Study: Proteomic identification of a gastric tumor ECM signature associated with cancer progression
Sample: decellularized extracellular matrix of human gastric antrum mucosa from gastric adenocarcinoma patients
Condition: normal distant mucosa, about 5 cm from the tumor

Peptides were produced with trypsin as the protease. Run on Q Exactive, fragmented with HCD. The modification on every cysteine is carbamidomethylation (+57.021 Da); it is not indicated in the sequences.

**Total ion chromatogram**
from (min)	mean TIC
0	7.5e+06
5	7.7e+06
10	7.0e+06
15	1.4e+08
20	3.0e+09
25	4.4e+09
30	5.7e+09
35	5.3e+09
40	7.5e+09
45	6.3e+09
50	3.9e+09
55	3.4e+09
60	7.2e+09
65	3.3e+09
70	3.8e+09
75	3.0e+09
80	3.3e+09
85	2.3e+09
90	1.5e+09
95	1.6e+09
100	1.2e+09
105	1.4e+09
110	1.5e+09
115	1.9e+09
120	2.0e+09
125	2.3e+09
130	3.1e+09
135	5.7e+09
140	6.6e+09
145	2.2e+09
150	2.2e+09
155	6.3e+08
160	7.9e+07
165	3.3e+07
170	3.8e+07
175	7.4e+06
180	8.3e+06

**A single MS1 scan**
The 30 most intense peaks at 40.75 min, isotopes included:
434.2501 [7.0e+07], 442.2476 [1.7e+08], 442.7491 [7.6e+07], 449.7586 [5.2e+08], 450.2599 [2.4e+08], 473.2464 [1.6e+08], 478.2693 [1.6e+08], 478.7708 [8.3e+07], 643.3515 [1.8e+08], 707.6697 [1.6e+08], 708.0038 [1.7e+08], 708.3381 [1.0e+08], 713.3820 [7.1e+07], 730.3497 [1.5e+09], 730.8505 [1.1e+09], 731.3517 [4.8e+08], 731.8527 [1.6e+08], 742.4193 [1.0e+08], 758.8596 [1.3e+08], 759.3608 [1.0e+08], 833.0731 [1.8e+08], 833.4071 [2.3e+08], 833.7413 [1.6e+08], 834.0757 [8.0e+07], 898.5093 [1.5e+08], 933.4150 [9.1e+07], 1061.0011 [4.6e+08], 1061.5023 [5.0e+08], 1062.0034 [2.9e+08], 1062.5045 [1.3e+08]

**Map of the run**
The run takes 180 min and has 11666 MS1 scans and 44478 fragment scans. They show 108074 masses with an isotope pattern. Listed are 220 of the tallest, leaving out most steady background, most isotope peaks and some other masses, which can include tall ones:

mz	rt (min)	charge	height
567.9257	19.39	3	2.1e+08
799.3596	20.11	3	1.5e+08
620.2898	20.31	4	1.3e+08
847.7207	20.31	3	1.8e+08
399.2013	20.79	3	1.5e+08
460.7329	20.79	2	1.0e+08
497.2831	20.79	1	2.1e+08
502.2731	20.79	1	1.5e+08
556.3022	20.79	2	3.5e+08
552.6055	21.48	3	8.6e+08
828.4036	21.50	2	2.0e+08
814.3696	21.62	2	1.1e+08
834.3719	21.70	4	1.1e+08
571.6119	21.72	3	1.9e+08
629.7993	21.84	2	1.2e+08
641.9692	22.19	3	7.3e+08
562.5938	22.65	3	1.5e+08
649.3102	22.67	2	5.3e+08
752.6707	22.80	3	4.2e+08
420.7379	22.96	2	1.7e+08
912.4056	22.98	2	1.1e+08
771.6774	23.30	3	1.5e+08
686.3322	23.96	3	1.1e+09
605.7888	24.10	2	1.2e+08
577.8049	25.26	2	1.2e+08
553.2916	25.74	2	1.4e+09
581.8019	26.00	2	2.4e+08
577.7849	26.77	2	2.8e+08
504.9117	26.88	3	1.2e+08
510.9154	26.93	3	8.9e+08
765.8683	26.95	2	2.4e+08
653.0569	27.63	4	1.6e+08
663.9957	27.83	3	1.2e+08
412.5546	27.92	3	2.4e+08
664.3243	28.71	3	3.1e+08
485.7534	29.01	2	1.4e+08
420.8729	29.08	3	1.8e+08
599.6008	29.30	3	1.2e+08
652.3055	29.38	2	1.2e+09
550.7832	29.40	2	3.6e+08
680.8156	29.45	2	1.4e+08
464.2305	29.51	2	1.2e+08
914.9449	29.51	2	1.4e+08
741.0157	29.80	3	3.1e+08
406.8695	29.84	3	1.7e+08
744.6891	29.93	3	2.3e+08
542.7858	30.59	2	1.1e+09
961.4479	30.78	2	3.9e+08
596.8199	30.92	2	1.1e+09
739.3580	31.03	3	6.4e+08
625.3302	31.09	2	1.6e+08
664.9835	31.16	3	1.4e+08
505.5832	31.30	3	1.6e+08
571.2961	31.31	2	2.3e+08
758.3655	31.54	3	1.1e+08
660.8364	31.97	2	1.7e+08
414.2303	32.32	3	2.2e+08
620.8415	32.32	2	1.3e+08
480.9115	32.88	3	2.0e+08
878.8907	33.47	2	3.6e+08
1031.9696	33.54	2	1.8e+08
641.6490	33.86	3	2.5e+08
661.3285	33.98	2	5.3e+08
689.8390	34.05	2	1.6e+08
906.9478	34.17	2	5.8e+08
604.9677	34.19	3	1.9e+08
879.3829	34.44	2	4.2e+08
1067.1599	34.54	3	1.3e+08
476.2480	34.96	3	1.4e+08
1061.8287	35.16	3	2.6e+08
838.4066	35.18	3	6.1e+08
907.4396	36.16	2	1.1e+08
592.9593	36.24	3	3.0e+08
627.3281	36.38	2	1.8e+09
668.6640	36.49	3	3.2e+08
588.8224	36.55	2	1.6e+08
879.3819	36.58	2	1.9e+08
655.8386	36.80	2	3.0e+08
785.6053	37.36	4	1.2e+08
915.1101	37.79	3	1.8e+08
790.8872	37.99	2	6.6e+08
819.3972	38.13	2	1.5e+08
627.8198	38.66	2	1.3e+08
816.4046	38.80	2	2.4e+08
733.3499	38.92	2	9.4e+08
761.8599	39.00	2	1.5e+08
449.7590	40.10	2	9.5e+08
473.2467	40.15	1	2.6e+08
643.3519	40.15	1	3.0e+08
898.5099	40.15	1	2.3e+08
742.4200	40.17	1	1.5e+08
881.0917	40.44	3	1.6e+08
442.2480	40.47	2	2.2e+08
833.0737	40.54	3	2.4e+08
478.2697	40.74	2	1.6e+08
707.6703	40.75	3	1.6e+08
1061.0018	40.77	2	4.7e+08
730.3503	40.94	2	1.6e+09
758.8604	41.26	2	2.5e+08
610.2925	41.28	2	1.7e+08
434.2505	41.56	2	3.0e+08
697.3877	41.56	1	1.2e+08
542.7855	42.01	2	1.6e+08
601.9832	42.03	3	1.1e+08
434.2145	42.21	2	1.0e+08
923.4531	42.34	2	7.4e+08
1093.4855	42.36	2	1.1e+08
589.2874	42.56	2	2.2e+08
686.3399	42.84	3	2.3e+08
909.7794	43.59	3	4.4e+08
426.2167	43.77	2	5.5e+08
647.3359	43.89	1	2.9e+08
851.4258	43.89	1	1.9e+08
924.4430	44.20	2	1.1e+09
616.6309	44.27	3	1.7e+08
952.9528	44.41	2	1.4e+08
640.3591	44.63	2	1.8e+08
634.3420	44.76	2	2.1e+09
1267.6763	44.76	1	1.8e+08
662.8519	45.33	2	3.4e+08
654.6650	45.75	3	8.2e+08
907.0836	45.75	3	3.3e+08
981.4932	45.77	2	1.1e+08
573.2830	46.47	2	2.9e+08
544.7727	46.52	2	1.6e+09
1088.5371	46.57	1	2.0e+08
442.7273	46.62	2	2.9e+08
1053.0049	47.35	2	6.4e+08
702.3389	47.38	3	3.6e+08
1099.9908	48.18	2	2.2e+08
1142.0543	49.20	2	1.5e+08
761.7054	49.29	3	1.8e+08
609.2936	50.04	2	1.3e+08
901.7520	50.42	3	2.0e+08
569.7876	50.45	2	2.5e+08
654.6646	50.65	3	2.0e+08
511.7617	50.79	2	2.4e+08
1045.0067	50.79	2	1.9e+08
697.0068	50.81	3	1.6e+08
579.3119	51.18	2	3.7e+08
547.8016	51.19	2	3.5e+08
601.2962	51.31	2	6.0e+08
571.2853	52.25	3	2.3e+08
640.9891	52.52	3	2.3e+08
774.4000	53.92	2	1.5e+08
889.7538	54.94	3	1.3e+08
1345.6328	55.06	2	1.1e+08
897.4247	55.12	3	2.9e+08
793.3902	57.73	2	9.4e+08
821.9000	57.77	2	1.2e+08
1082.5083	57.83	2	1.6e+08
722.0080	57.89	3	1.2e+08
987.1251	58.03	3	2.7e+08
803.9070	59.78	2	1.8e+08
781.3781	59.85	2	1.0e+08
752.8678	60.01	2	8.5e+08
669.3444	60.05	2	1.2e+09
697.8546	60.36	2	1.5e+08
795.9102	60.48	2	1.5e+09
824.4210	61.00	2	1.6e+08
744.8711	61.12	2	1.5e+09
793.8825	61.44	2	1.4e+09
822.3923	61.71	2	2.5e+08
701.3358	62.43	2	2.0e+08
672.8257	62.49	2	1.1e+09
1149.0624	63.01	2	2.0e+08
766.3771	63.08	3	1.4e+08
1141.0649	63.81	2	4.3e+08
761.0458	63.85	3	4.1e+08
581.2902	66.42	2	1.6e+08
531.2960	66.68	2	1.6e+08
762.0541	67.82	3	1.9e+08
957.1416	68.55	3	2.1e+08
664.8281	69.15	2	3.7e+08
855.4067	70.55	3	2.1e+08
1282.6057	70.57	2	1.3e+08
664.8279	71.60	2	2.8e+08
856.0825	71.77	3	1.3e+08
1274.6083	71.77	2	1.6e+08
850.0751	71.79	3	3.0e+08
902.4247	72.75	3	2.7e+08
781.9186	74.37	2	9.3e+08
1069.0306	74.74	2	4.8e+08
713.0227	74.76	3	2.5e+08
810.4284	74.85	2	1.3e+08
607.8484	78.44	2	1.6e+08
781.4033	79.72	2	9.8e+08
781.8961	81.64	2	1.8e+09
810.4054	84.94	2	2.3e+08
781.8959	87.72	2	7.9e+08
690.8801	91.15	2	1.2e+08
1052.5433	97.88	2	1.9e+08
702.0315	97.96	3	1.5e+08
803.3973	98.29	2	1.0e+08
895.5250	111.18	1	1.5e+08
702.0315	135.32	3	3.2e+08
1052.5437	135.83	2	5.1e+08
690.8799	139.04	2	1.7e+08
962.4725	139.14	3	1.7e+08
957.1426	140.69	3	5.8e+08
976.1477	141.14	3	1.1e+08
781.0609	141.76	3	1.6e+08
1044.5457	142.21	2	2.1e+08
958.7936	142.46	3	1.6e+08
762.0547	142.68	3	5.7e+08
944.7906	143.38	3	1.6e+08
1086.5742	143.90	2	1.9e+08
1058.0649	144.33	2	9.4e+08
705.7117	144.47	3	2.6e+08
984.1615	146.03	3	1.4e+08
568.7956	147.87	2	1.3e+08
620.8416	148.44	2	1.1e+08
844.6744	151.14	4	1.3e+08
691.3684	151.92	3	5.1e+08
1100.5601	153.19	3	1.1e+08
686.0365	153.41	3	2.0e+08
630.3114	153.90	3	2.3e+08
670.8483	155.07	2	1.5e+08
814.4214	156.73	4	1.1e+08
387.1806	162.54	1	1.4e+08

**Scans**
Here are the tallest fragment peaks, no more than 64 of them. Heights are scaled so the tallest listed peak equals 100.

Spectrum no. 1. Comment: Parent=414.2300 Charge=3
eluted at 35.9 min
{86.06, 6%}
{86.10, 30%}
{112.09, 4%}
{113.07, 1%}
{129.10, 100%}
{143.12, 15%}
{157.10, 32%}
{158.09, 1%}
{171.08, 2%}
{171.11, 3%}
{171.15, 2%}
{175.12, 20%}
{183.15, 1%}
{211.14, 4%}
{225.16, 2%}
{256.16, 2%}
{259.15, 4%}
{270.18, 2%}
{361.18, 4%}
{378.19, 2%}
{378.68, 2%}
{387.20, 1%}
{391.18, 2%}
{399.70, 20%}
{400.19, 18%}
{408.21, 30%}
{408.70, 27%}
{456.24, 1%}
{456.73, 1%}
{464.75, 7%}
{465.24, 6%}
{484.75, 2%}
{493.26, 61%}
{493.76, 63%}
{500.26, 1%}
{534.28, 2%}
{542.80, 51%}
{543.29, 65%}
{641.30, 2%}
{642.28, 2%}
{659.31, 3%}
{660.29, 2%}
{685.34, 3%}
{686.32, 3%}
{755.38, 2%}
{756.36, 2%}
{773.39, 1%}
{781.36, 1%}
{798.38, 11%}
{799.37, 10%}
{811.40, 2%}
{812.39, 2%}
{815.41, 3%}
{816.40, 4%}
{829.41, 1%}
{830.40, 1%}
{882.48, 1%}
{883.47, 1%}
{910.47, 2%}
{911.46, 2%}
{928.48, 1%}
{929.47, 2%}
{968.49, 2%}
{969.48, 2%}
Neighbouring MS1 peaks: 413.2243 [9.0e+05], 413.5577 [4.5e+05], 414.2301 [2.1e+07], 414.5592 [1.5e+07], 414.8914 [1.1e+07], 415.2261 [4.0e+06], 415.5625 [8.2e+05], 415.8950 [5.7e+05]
Peak annotations: 175.12 y1, 361.18 y3, 259.15 y4++, 815.41 y7, 408.21 y7++, 464.75 y8++, 493.26 y9++, 542.80 y10++, 157.10 b2, 256.16 b3, 158.09 y1-NH3, 500.26 y4-NH3, 685.34 y6-NH3, 798.38 y7-NH3, 399.70 y7-NH3++, 911.46 y8-NH3, 968.49 y9-NH3, 484.75 y9-NH3++, 534.28 y10-NH3++, 129.10 a2, 143.12 int(GL-CO), 171.08 int(P[Oxidation]G), 171.11 int(GL), 270.18 int(VGL), 641.30 int(P[Oxidation]GQRGE), 86.10 immonium L/I, 112.09 immonium R-NH3
Leading candidate: GVVGLP[Oxidation]GQRGER
Reliability: 75%
Source protein: Collagen alpha-1(I) chain (COL1A1, P02452), if the peptide is right

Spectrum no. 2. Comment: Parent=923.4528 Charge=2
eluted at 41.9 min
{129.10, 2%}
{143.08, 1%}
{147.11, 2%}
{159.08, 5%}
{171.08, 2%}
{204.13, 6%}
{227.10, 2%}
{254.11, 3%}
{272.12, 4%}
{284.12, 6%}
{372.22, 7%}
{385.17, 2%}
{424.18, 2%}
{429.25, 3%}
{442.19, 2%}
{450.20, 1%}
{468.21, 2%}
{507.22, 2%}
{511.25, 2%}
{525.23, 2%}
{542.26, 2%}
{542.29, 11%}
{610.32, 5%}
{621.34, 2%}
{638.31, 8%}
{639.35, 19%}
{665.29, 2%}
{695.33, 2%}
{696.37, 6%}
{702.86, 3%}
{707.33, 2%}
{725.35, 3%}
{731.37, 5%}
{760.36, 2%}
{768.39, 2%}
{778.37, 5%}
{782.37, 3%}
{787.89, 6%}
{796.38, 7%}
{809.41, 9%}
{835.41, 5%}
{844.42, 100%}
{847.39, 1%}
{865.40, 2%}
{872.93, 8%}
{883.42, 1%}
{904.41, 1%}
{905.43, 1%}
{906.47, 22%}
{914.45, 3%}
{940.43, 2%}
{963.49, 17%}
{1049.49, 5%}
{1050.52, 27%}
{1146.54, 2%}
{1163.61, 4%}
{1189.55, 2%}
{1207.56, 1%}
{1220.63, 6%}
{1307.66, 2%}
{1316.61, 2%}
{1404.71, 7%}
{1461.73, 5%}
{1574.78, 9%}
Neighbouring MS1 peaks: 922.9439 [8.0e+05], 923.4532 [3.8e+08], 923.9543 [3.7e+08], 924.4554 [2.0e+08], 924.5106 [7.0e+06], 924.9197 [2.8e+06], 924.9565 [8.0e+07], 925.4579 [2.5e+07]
Peak annotations: 147.11 y1, 204.13 y2, 372.22 y4, 429.25 y5, 542.29 y6, 639.35 y7, 696.37 y8, 809.41 y9, 906.47 y10, 963.49 y11, 1050.52 y12, 1163.61 y13, 1220.63 y14, 1307.66 y15, 1404.71 y16, 702.86 y16++, 1461.73 y17, 731.37 y17++, 1574.78 y18, 787.89 y18++, 844.42 y19++, 872.93 y20++, 159.08 b2, 272.12 b3, 385.17 b4, 442.19 b5, 796.38 b9, 883.42 b10, 940.43 b11, 1207.56 b14, 129.10 y1-H2O, 835.41 y19-H2O++, 254.11 b3-H2O, 424.18 b5-H2O, 665.29 b8-H2O, 778.37 b9-H2O, 865.40 b10-H2O, 1189.55 b14-H2O, 768.39 a9, 914.45 prec-H2O++, 143.08 int(GP[Oxidation]-CO), 171.08 int(GP[Oxidation]), 227.10 int(P[Oxidation]P[Oxidation]), 284.12 int(GP[Oxidation]P[Oxidation]), 468.21 int(P[Oxidation]P[Oxidation]GPS), 525.23 int(P[Oxidation]P[Oxidation]GPSG)
Leading candidate: TGP[Oxidation]P[Oxidation]GPSGISGPP[Oxidation]GPP[Oxidation]GPAGK
Reliability: 90%
Source protein: Collagen alpha-2(I) chain (COL1A2, P08123)

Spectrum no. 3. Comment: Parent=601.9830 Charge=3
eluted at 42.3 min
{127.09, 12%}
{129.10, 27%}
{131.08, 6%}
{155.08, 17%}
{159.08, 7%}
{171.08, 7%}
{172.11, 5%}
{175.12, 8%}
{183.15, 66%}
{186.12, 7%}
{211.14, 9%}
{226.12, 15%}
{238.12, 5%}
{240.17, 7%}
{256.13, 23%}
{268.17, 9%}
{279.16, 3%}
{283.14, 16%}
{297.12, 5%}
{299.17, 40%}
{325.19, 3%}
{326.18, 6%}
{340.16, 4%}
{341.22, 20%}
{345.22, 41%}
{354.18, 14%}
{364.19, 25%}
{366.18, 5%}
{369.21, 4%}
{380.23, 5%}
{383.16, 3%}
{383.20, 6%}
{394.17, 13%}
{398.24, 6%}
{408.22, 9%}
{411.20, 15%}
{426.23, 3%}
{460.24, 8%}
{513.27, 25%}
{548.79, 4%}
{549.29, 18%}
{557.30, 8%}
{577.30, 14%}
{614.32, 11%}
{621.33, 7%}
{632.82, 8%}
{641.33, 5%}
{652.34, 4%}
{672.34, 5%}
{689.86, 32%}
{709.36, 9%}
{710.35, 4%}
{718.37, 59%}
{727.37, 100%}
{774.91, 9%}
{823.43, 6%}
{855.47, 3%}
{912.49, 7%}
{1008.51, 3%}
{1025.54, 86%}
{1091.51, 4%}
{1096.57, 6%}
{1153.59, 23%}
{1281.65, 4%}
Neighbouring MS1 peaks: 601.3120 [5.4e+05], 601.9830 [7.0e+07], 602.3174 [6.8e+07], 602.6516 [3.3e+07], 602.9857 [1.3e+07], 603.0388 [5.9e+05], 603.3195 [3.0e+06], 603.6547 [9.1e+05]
Peak annotations: 175.12 y1, 345.22 y3, 557.30 y5, 279.16 y5++, 614.32 y6, 727.37 y7, 364.19 y7++, 855.47 y8, 912.49 y9, 1025.54 y10, 513.27 y10++, 1096.57 y11, 548.79 y11++, 1153.59 y12, 577.30 y12++, 1281.65 y13, 641.33 y13++, 689.86 y14++, 718.37 y15++, 774.91 y16++, 823.43 y17++, 549.29 y17+++, 159.08 b2, 256.13 b3, 369.21 b4, 426.23 b5, 709.36 y7-H2O, 710.35 y7-NH3, 1008.51 y10-NH3, 632.82 y13-NH3++, 238.12 b3-H2O, 408.22 b5-H2O, 131.08 a2, 341.22 a4, 398.24 a5, 127.09 int(GP-CO), 155.08 int(GP), 171.08 int(P[Oxidation]G), 183.15 int(PI-CO), 186.12 int(GK), 211.14 int(PI), 226.12 int(PQ), 268.17 int(GPI), 283.14 int(GPQ), 299.17 int(P[Oxidation]GK), 325.19 int(GPIG), 340.16 int(GPQG), 354.18 int(PQGA), 383.16 int(P[Oxidation]GPD)
Leading candidate: TGPIGPQGAP[Oxidation]GKP[Oxidation]GPDGLR
Reliability: 90%
Source protein: Collagen alpha-1(V) chain (COL5A1, P20908)

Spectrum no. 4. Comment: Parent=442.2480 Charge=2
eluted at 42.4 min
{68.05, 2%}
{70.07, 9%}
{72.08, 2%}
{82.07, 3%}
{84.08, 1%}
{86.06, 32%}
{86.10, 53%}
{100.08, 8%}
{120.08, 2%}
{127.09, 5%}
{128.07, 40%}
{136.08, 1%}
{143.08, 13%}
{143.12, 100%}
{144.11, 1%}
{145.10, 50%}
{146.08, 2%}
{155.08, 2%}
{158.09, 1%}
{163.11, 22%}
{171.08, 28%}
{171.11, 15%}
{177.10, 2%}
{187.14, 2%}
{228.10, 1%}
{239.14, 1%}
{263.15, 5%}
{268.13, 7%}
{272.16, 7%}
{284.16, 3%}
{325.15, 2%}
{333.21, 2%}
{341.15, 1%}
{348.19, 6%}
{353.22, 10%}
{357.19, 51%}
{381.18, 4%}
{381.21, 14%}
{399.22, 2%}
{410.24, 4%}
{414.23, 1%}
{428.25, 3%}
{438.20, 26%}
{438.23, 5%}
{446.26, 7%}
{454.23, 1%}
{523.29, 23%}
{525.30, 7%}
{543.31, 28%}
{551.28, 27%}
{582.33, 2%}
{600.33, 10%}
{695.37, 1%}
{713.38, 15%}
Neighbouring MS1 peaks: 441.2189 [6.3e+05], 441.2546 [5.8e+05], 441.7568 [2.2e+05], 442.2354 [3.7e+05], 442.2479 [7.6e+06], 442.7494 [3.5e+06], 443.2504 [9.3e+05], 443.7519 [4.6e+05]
Peak annotations: 543.31 y5, 272.16 y5++, 600.33 y6, 713.38 y7, 357.19 y7++, 171.11 b2, 284.16 b3, 454.23 b5, 143.12 a2, 143.08 int(P[Oxidation]G-CO), 171.08 int(P[Oxidation]G), 70.07 immonium P, 84.08 immonium K-NH3, 86.10 immonium L/I
Leading candidate: GLP[Oxidation]GP[Oxidation]IGP[Oxidation]K
Reliability: 45%
Source protein: Collagen alpha-1(VIII) chain (COL8A1, P27658), if the peptide is right

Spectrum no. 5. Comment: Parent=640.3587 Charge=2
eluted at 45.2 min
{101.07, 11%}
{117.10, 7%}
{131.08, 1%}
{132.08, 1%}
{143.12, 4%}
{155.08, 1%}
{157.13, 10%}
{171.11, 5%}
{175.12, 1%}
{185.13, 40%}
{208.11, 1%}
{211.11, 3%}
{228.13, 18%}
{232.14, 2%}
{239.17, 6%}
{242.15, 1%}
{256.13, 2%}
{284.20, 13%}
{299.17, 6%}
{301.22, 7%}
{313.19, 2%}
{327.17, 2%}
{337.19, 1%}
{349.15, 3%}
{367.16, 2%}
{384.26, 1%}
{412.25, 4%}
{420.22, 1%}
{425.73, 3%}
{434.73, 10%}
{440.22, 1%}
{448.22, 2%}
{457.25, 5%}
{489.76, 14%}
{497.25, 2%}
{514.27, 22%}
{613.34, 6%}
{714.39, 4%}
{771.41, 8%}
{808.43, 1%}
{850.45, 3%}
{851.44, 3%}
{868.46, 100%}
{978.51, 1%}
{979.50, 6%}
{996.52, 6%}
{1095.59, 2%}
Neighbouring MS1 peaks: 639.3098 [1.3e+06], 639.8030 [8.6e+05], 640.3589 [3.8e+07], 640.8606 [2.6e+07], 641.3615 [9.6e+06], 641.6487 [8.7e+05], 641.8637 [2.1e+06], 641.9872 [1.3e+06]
Peak annotations: 175.12 y1, 232.14 y2, 457.25 y4, 514.27 y5, 613.34 y6, 714.39 y7, 771.41 y8, 868.46 y9, 434.73 y9++, 996.52 y10, 1095.59 y11, 185.13 b2, 284.20 b3, 412.25 b4, 440.22 y4-NH3, 497.25 y5-NH3, 850.45 y9-H2O, 851.44 y9-NH3, 425.73 y9-H2O++, 978.51 y10-H2O, 979.50 y10-NH3, 489.76 y10-H2O++, 157.13 a2, 384.26 a4, 143.12 int(AV-CO), 155.08 int(PG), 171.11 int(AV), 228.13 int(VQ), 256.13 int(PGT), 299.17 int(AVQ), 101.07 immonium Q
Leading candidate: IAVQPGTVGPQGR
Reliability: 99%
Source protein: Collagen alpha-2(IV) chain (COL4A2, P08572)

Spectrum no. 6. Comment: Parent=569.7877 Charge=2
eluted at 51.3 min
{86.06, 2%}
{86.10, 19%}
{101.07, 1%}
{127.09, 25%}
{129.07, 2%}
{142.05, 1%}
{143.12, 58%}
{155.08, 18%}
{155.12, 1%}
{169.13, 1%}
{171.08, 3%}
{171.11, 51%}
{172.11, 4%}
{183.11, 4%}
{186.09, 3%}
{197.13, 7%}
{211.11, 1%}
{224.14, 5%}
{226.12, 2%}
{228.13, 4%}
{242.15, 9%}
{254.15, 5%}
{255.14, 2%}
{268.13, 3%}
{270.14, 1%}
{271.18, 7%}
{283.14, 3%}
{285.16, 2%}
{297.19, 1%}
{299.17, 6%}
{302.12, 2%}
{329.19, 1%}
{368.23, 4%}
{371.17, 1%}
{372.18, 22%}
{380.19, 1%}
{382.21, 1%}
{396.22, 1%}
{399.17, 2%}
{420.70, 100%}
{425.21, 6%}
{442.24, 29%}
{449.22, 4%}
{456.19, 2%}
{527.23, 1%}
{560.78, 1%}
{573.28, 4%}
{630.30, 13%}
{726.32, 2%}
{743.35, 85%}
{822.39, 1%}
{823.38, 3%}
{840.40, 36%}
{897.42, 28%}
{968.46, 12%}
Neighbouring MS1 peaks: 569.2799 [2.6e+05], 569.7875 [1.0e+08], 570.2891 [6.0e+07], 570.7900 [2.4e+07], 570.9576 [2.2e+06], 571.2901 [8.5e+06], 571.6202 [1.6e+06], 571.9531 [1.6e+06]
Peak annotations: 329.19 y3, 442.24 y4, 573.28 y5, 630.30 y6, 743.35 y7, 372.18 y7++, 840.40 y8, 420.70 y8++, 897.42 y9, 449.22 y9++, 968.46 y10, 171.11 b2, 242.15 b3, 299.17 b4, 396.22 b5, 255.14 y2-NH3, 425.21 y4-NH3, 726.32 y7-NH3, 823.38 y8-NH3, 224.14 b3-H2O, 143.12 a2, 271.18 a4, 368.23 a5, 560.78 prec-H2O++, 101.07 int(AG-CO), 127.09 int(GP-CO), 129.07 int(AG), 155.08 int(GP), 171.08 int(P[Oxidation]G), 183.11 int(PP[Oxidation]-CO), 211.11 int(PP[Oxidation]), 226.12 int(AGP), 268.13 int(GPP[Oxidation]), 302.12 int(P[Oxidation]GM), 399.17 int(PP[Oxidation]GM), 86.10 immonium L/I
Leading candidate: GLAGPP[Oxidation]GMP[Oxidation]GPR
Reliability: 90%
Source protein: Collagen alpha-1(III) chain (COL3A1, P02461)

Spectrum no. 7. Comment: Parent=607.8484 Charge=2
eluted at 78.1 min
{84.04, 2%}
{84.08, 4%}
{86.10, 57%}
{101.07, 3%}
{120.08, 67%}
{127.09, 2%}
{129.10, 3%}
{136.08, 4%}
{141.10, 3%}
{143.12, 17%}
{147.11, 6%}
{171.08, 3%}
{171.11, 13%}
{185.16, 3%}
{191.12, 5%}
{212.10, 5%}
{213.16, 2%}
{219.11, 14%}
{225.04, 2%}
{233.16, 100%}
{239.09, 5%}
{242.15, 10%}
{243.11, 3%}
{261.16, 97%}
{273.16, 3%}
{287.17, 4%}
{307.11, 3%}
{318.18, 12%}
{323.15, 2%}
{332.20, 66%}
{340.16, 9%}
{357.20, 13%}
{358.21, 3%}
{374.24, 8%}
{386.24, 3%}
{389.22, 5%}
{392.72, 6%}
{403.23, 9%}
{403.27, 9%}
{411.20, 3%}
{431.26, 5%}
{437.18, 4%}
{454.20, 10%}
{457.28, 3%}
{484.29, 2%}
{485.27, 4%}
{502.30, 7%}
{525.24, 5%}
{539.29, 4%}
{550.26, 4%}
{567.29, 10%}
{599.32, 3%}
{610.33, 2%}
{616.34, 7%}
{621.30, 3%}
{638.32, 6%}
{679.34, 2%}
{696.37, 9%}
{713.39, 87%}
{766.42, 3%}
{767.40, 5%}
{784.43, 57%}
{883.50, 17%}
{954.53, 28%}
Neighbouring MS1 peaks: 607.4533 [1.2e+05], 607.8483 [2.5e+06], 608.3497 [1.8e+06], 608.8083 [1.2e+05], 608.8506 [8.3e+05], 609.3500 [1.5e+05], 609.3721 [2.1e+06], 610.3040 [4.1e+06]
Peak annotations: 147.11 y1, 374.24 y3, 616.34 y5, 357.20 y6++, 784.43 y7, 392.72 y7++, 883.50 y8, 954.53 y9, 261.16 b2, 332.20 b3, 431.26 b4, 502.30 b5, 713.39 b7, 129.10 y1-H2O, 485.27 y4-NH3, 599.32 y5-NH3, 767.40 y7-NH3, 484.29 b5-H2O, 696.37 b7-NH3, 233.16 a2, 403.27 a4, 143.12 int(AV-CO), 171.11 int(AV), 191.12 int(FA-CO), 212.10 int(PN), 219.11 int(FA), 242.15 int(AVA), 243.11 int(NQ), 318.18 int(FAV), 340.16 int(PNQ), 389.22 int(FAVA), 411.20 int(APNQ), 454.20 int(PNQN), 567.29 int(PNQNL), 84.04 immonium Q-NH3, 84.08 immonium K-NH3, 86.10 immonium L/I, 101.07 immonium Q, 120.08 immonium F
Leading candidate: LFAVAPNQNLK
Reliability: 99%
Source protein: Collagen alpha-2(VI) chain (COL6A2, P12110)

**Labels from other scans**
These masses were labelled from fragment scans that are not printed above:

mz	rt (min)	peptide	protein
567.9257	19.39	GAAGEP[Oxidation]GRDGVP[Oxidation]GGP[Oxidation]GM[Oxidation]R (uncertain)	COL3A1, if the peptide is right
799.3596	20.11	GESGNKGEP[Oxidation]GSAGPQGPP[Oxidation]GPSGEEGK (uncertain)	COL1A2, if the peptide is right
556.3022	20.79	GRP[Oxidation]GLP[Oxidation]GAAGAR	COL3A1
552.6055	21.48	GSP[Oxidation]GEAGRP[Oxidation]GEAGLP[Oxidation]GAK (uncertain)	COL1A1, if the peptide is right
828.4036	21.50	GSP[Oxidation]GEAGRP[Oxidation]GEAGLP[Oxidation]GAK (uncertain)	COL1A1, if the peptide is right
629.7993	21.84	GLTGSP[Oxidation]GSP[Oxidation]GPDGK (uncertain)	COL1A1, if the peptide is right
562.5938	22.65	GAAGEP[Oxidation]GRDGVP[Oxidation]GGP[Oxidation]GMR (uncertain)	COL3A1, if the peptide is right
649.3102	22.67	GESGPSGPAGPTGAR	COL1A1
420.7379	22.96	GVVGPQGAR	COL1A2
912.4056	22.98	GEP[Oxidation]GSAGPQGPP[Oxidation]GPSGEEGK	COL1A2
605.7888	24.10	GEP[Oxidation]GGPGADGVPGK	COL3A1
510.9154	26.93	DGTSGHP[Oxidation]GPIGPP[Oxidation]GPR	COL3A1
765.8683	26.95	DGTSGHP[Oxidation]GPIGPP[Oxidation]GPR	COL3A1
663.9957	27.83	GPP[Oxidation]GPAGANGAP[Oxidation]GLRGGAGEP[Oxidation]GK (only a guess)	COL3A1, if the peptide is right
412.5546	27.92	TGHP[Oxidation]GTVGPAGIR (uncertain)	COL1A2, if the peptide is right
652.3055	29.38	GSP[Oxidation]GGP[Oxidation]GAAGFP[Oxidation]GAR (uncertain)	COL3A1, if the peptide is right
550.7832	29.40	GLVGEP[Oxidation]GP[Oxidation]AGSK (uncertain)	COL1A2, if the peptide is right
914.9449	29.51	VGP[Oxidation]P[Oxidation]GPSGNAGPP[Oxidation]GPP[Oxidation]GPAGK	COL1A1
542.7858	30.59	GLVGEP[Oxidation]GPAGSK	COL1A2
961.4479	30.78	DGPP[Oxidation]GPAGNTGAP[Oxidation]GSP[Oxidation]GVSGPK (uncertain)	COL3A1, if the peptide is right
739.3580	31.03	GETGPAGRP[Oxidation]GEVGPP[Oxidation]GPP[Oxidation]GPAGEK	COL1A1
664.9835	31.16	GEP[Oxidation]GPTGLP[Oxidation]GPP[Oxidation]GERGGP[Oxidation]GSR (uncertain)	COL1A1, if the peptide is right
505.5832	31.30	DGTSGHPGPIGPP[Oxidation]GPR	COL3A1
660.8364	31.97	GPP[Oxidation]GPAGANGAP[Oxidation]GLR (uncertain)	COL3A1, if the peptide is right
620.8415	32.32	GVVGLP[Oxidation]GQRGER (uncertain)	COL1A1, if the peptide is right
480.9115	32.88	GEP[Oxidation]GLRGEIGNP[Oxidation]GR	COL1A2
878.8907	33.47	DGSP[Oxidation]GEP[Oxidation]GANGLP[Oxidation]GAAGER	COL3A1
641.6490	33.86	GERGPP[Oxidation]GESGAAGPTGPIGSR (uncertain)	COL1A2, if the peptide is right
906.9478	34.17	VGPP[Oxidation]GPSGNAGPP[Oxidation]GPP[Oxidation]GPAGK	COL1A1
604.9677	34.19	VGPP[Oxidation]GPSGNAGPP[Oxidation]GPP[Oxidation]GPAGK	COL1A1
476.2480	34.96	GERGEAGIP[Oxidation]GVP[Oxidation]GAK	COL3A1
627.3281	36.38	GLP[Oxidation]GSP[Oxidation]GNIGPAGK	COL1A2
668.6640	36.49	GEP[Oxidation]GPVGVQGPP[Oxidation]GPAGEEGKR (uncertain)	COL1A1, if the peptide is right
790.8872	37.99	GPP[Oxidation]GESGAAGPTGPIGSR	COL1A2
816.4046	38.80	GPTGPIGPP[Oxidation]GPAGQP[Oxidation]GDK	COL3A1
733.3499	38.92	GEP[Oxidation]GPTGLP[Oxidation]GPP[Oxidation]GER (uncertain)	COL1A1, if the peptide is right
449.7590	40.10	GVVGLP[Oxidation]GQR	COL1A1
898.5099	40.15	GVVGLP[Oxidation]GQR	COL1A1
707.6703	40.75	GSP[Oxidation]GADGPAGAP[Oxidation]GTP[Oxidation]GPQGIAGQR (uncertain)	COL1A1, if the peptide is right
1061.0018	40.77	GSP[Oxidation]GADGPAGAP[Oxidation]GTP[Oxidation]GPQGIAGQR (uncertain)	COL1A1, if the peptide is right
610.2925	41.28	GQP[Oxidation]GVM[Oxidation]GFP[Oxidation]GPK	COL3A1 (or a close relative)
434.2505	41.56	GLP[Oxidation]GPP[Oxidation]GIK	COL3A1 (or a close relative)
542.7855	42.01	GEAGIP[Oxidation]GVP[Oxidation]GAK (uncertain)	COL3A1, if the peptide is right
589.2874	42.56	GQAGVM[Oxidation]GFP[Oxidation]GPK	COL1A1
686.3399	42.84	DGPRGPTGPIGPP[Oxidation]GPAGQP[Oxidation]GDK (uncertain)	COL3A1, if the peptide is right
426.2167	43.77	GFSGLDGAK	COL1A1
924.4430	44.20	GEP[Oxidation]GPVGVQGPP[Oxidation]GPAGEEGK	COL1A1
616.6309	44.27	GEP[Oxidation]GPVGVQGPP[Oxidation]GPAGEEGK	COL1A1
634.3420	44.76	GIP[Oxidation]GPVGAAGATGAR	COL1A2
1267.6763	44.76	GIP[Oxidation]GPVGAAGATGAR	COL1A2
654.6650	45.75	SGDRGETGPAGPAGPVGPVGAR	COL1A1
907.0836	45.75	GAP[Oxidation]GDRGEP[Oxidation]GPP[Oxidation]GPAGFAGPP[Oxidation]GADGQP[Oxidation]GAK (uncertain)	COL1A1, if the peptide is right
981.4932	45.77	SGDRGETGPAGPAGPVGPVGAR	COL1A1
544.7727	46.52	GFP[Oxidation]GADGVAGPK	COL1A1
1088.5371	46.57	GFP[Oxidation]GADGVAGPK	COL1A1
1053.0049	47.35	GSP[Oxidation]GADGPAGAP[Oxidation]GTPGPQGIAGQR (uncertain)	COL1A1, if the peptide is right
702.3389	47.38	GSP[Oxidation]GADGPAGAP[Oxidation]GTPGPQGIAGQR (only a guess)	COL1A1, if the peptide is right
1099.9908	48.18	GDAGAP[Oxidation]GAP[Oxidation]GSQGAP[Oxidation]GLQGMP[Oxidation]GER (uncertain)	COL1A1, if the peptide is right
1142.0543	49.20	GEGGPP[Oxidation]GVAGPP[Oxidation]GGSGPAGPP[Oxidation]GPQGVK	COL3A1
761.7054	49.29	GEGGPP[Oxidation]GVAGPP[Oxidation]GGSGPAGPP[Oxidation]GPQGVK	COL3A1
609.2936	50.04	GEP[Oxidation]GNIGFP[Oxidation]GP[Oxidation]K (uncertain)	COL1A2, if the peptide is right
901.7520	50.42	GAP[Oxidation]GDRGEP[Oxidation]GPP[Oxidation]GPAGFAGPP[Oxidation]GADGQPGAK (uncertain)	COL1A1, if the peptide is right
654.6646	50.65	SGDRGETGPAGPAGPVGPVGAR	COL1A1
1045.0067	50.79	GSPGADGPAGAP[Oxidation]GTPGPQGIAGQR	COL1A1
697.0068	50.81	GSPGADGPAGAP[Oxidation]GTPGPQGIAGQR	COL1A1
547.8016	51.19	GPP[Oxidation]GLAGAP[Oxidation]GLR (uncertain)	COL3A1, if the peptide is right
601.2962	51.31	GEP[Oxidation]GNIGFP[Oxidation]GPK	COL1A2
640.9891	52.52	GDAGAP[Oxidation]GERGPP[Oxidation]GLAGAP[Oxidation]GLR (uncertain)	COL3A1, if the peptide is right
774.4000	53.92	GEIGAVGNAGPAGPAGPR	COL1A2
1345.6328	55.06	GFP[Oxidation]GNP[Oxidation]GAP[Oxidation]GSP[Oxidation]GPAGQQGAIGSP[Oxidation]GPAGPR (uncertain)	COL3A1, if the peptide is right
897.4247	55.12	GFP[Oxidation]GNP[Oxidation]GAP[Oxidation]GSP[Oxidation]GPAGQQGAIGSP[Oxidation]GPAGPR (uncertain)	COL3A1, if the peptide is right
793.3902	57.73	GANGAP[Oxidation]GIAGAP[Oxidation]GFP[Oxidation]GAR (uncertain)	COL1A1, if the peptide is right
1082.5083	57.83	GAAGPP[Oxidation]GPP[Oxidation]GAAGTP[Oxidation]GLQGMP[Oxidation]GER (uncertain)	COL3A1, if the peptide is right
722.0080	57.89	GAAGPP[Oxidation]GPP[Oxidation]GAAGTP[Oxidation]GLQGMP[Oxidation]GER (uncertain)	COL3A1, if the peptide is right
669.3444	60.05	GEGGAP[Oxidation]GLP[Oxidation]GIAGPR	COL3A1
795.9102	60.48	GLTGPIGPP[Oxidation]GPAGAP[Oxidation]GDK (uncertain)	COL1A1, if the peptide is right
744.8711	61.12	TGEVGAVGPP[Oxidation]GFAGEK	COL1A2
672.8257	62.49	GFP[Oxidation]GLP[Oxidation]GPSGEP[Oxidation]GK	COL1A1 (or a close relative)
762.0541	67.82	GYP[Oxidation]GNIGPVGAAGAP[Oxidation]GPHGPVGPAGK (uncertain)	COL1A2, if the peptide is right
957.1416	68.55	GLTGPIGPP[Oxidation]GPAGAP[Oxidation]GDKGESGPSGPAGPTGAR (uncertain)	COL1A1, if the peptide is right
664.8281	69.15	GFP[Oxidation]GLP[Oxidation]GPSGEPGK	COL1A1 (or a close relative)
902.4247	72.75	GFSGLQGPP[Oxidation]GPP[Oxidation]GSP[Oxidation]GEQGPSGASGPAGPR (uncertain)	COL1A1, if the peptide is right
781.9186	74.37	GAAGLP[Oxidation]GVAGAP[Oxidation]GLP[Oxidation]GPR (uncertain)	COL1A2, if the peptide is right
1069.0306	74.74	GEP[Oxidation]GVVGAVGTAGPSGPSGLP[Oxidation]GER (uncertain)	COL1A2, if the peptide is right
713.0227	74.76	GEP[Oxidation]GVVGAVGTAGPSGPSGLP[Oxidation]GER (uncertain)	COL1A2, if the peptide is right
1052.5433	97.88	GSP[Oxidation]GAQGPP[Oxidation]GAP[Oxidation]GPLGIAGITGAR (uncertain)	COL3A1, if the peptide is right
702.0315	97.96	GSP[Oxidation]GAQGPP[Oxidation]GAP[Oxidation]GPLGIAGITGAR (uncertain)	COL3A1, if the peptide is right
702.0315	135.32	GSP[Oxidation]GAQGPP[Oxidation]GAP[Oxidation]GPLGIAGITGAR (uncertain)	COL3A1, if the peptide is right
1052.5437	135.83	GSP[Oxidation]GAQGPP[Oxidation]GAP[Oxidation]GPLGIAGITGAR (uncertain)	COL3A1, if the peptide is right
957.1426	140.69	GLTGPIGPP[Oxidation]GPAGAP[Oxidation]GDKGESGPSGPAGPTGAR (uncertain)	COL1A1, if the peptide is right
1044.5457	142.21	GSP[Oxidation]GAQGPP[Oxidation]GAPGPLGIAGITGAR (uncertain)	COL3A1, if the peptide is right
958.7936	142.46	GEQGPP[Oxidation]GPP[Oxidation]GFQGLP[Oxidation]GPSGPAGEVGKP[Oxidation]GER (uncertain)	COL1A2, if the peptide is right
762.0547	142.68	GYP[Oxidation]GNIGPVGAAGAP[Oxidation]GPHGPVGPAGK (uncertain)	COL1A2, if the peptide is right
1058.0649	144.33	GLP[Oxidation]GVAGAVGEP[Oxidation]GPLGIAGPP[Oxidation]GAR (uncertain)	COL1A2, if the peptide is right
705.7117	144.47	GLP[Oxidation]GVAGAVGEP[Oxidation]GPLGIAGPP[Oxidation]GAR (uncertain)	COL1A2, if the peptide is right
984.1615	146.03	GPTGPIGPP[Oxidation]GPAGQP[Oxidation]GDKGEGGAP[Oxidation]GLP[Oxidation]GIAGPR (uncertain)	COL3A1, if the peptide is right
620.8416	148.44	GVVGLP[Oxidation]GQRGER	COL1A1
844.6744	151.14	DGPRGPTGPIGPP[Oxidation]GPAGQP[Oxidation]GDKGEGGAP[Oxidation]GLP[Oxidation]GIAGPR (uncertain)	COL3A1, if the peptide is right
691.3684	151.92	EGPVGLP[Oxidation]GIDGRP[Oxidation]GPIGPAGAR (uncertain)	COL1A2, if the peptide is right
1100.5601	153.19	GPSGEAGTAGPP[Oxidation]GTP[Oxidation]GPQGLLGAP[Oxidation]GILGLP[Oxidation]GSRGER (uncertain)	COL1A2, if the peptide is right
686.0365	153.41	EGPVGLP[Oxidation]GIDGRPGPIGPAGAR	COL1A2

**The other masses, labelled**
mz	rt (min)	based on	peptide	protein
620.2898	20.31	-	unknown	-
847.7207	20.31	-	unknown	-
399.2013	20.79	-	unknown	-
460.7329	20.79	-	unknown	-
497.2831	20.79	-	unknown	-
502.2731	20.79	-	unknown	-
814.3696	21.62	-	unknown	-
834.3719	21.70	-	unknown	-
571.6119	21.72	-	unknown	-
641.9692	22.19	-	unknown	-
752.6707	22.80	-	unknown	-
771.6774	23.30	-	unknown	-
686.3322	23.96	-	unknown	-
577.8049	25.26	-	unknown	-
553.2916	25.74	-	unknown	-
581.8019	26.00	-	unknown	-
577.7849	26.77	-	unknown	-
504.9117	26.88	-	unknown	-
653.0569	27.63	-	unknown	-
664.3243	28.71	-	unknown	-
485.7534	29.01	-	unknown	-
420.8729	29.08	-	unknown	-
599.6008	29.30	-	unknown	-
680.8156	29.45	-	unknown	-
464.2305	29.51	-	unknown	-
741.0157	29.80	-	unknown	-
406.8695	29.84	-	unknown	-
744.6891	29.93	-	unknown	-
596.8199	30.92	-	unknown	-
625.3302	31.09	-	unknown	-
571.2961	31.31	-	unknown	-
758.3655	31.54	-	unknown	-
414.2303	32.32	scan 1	GVVGLP[Oxidation]GQRGER (uncertain)	COL1A1, if the peptide is right
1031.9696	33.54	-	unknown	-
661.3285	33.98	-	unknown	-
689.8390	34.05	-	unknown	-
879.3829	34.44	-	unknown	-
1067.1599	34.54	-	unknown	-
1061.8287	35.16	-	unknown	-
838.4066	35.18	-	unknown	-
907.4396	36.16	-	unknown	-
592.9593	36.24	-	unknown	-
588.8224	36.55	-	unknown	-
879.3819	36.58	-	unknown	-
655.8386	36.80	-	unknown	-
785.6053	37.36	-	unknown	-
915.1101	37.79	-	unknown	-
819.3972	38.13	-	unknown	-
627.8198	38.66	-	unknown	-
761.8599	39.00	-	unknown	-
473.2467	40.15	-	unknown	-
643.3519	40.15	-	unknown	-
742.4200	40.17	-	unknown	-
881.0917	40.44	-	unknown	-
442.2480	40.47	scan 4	GLP[Oxidation]GP[Oxidation]IGP[Oxidation]K (only a guess)	COL8A1, if the peptide is right
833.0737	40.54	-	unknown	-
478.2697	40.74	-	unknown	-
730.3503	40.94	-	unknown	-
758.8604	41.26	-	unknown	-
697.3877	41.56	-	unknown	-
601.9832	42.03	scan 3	TGPIGPQGAP[Oxidation]GKP[Oxidation]GPDGLR	COL5A1
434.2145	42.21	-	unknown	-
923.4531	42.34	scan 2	TGP[Oxidation]P[Oxidation]GPSGISGPP[Oxidation]GPP[Oxidation]GPAGK	COL1A2
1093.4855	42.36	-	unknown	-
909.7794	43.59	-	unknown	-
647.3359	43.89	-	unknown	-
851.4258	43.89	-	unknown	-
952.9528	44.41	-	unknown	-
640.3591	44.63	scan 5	IAVQPGTVGPQGR	COL4A2
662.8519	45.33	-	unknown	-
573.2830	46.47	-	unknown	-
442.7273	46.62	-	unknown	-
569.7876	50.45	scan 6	GLAGPP[Oxidation]GMP[Oxidation]GPR	COL3A1
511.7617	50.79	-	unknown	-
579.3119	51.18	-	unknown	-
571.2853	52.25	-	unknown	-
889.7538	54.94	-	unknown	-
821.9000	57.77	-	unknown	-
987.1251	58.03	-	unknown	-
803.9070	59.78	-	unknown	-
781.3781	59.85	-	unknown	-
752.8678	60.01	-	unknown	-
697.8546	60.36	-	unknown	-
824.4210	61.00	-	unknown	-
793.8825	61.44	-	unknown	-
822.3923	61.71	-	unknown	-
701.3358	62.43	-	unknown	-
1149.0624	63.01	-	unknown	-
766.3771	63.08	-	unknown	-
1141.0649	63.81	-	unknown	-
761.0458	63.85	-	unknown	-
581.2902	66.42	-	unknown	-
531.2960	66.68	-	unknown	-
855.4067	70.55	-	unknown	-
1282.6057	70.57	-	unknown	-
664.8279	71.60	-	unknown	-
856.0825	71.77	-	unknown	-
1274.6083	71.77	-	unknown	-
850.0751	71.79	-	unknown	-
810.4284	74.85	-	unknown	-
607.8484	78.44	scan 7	LFAVAPNQNLK	COL6A2
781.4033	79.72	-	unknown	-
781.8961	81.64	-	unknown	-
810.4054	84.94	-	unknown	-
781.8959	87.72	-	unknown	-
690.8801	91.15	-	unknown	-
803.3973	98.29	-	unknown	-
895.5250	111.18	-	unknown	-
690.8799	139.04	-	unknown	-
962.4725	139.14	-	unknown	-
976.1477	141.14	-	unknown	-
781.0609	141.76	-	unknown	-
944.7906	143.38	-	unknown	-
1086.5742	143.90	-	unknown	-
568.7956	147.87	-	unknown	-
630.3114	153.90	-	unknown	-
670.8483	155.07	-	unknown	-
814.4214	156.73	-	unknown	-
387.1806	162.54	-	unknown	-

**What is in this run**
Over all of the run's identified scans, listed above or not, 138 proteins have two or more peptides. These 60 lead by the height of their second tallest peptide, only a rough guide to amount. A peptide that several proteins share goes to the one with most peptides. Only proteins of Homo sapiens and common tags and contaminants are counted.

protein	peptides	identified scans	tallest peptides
Collagen alpha-2(I) chain (COL1A2, P08123)	70	802	2.1e+09 1.8e+09 1.5e+09
Collagen alpha-1(I) chain (COL1A1, P02452)	92	1233	1.6e+09 1.5e+09 1.1e+09
Collagen alpha-1(III) chain (COL3A1, P02461)	76	877	1.2e+09 1.2e+09 8.9e+08
Collagen alpha-1(VI) chain (COL6A1, P12109)	60	197	1.3e+08 7.8e+07 5.1e+07
Collagen alpha-2(IV) chain (COL4A2, P08572)	23	136	1.8e+08 7.0e+07 5.0e+07
Chymotrypsinogen B (P00767, Bos taurus), a common contaminant	19	103	7.5e+07 5.6e+07 3.2e+07
Collagen alpha-1(IV) chain (COL4A1, P02462)	12	43	5.8e+07 5.6e+07 1.9e+07
Collagen alpha-1(V) chain (COL5A1, P20908)	16	122	1.1e+08 4.8e+07 2.1e+07
C-X-C motif chemokine 13 (CXCL13, O43927)	11	47	5.3e+07 4.7e+07 5.8e+06
Collagen alpha-2(V) chain (COL5A2, P05997)	21	48	6.8e+07 4.5e+07 3.6e+07
Eosinophil peroxidase (EPX, P11678)	32	86	5.4e+07 4.4e+07 2.8e+07
Fibrillin-1 (FBN1, P35555)	88	326	9.6e+07 4.2e+07 3.5e+07
Collagen alpha-3(VI) chain (COL6A3, P12111)	77	379	5.5e+07 3.8e+07 3.6e+07
Decorin (DCN, P07585)	12	31	7.6e+07 3.8e+07 2.0e+07
Collagen alpha-2(VI) chain (COL6A2, P12110)	33	114	1.6e+08 3.6e+07 2.5e+07
Protease 1 (P15636, Achromobacter lyticus), a common contaminant	2	36	5.0e+07 2.3e+07
Leukocyte surface antigen CD47 (CD47, Q08722)	6	13	3.6e+07 2.0e+07 6.4e+06
Amine oxidase [copper-containing] 3 (AOC3, Q16853)	26	151	2.8e+07 1.9e+07 1.8e+07
Caveolin-1 (CAV1, Q03135)	5	7	2.3e+07 1.8e+07 9.4e+05
Elastin (ELN, P15502)	21	35	2.9e+07 1.5e+07 4.2e+06
Immunoglobulin heavy constant alpha 1 (IGHA1, P01876)	13	36	1.9e+07 1.4e+07 7.5e+06
Collagen alpha-1(XVI) chain (COL16A1, Q07092)	3	7	3.1e+07 1.4e+07 5.9e+06
Collagen alpha-1(XIV) chain (COL14A1, Q05707)	24	43	1.5e+07 1.1e+07 5.9e+06
Immunoglobulin kappa constant (IGKC, P01834)	9	30	1.3e+07 1.1e+07 7.5e+06
Dermatopontin (DPT, Q07507)	8	28	4.2e+07 1.1e+07 8.7e+06
Bone marrow proteoglycan (PRG2, P13727)	10	19	3.1e+07 1.0e+07 8.4e+06
Neutrophil defensin 3 (DEFA3, P59666) (or a close relative)	4	9	4.5e+07 1.0e+07 7.6e+06
Laminin subunit gamma-1 (LAMC1, P11047)	18	20	1.0e+07 9.6e+06 8.3e+06
Immunoglobulin lambda-1 light chain (P0DOX8) (or a close relative)	8	11	4.2e+07 9.5e+06 3.7e+06
Eosinophil cationic protein (RNASE3, P12724)	5	8	1.4e+07 9.3e+06 4.1e+06
Periostin (POSTN, Q15063)	23	74	1.1e+07 8.5e+06 6.0e+06
Basement membrane-specific heparan sulfate proteoglycan core protein (HSPG2, P98160)	31	43	2.0e+07 8.4e+06 7.3e+06
Serum amyloid P-component (APCS, P02743)	6	15	1.3e+07 8.4e+06 2.7e+06
Vitronectin (VTN, P04004)	16	24	1.2e+07 7.7e+06 5.5e+06
Albumin (ALB, P02768)	17	56	1.3e+07 7.4e+06 6.1e+06
CD59 glycoprotein (CD59, P13987)	6	24	2.9e+07 7.3e+06 4.0e+06
Collagen alpha-1(VIII) chain (COL8A1, P27658)	6	6	2.2e+08 6.9e+06 4.7e+06
Nidogen-1 (NID1, P14543)	9	15	7.6e+06 6.7e+06 3.5e+06
Proteoglycan 3 (PRG3, Q9Y2Y8)	4	8	7.3e+07 6.3e+06 4.6e+06
HLA class II histocompatibility antigen, DR beta 3 chain (HLA-DRB3, P79483)	6	9	1.2e+07 6.2e+06 3.5e+06
Complement C3 (C3, P01024)	6	17	8.0e+06 5.9e+06 5.0e+06
Non-selective voltage-gated ion channel VDAC1 (VDAC1, P21796)	12	22	8.9e+06 5.7e+06 5.1e+06
HLA class II histocompatibility antigen, DR alpha chain (HLA-DRA, P01903)	7	18	1.7e+07 5.7e+06 3.2e+06
Transforming growth factor-beta-induced protein ig-h3 (TGFBI, Q15582)	7	14	6.2e+06 5.7e+06 3.3e+06
Four and a half LIM domains protein 1 (FHL1, Q13642)	3	3	1.2e+07 5.6e+06 1.2e+06
Beta-2-microglobulin (B2M, P61769)	2	5	1.0e+07 5.1e+06
Integrin beta-1 (ITGB1, P05556)	15	21	6.7e+06 5.0e+06 4.5e+06
Complement component C9 (C9, P02748)	5	6	1.5e+07 4.9e+06 2.7e+06
Protein Wnt-2b (WNT2B, Q93097)	5	22	8.6e+06 4.8e+06 1.7e+06
Laminin subunit alpha-5 (LAMA5, O15230)	25	35	1.8e+07 4.7e+06 4.3e+06
Tubulointerstitial nephritis antigen-like (TINAGL1, Q9GZM7)	4	5	6.8e+06 4.6e+06 1.9e+06
Platelet glycoprotein 4 (CD36, P16671)	10	16	5.6e+06 4.5e+06 2.2e+06
Mucin-2 (MUC2, Q02817)	9	11	5.1e+06 4.5e+06 2.8e+06
HLA class I histocompatibility antigen, A alpha chain (HLA-A, P04439)	5	12	8.9e+06 4.1e+06 3.7e+06
Stomatin (STOM, P27105)	7	11	1.0e+07 4.0e+06 3.3e+06
Histone H3.3 (H3-3A, P84243) (or a close relative)	5	6	5.2e+06 4.0e+06 3.4e+06
Trypsin (P00761, Sus scrofa), a common contaminant	3	12	7.1e+07 3.9e+06 1.1e+06
Clusterin (CLU, P10909)	3	5	9.1e+06 3.8e+06 1.9e+06
Synaptophysin-like protein 1 (SYPL1, Q16563)	4	4	5.6e+06 3.7e+06 1.5e+06
Immunoglobulin gamma-1 heavy chain (P0DOX5) (or a close relative)	6	6	3.7e+06 3.2e+06 1.3e+06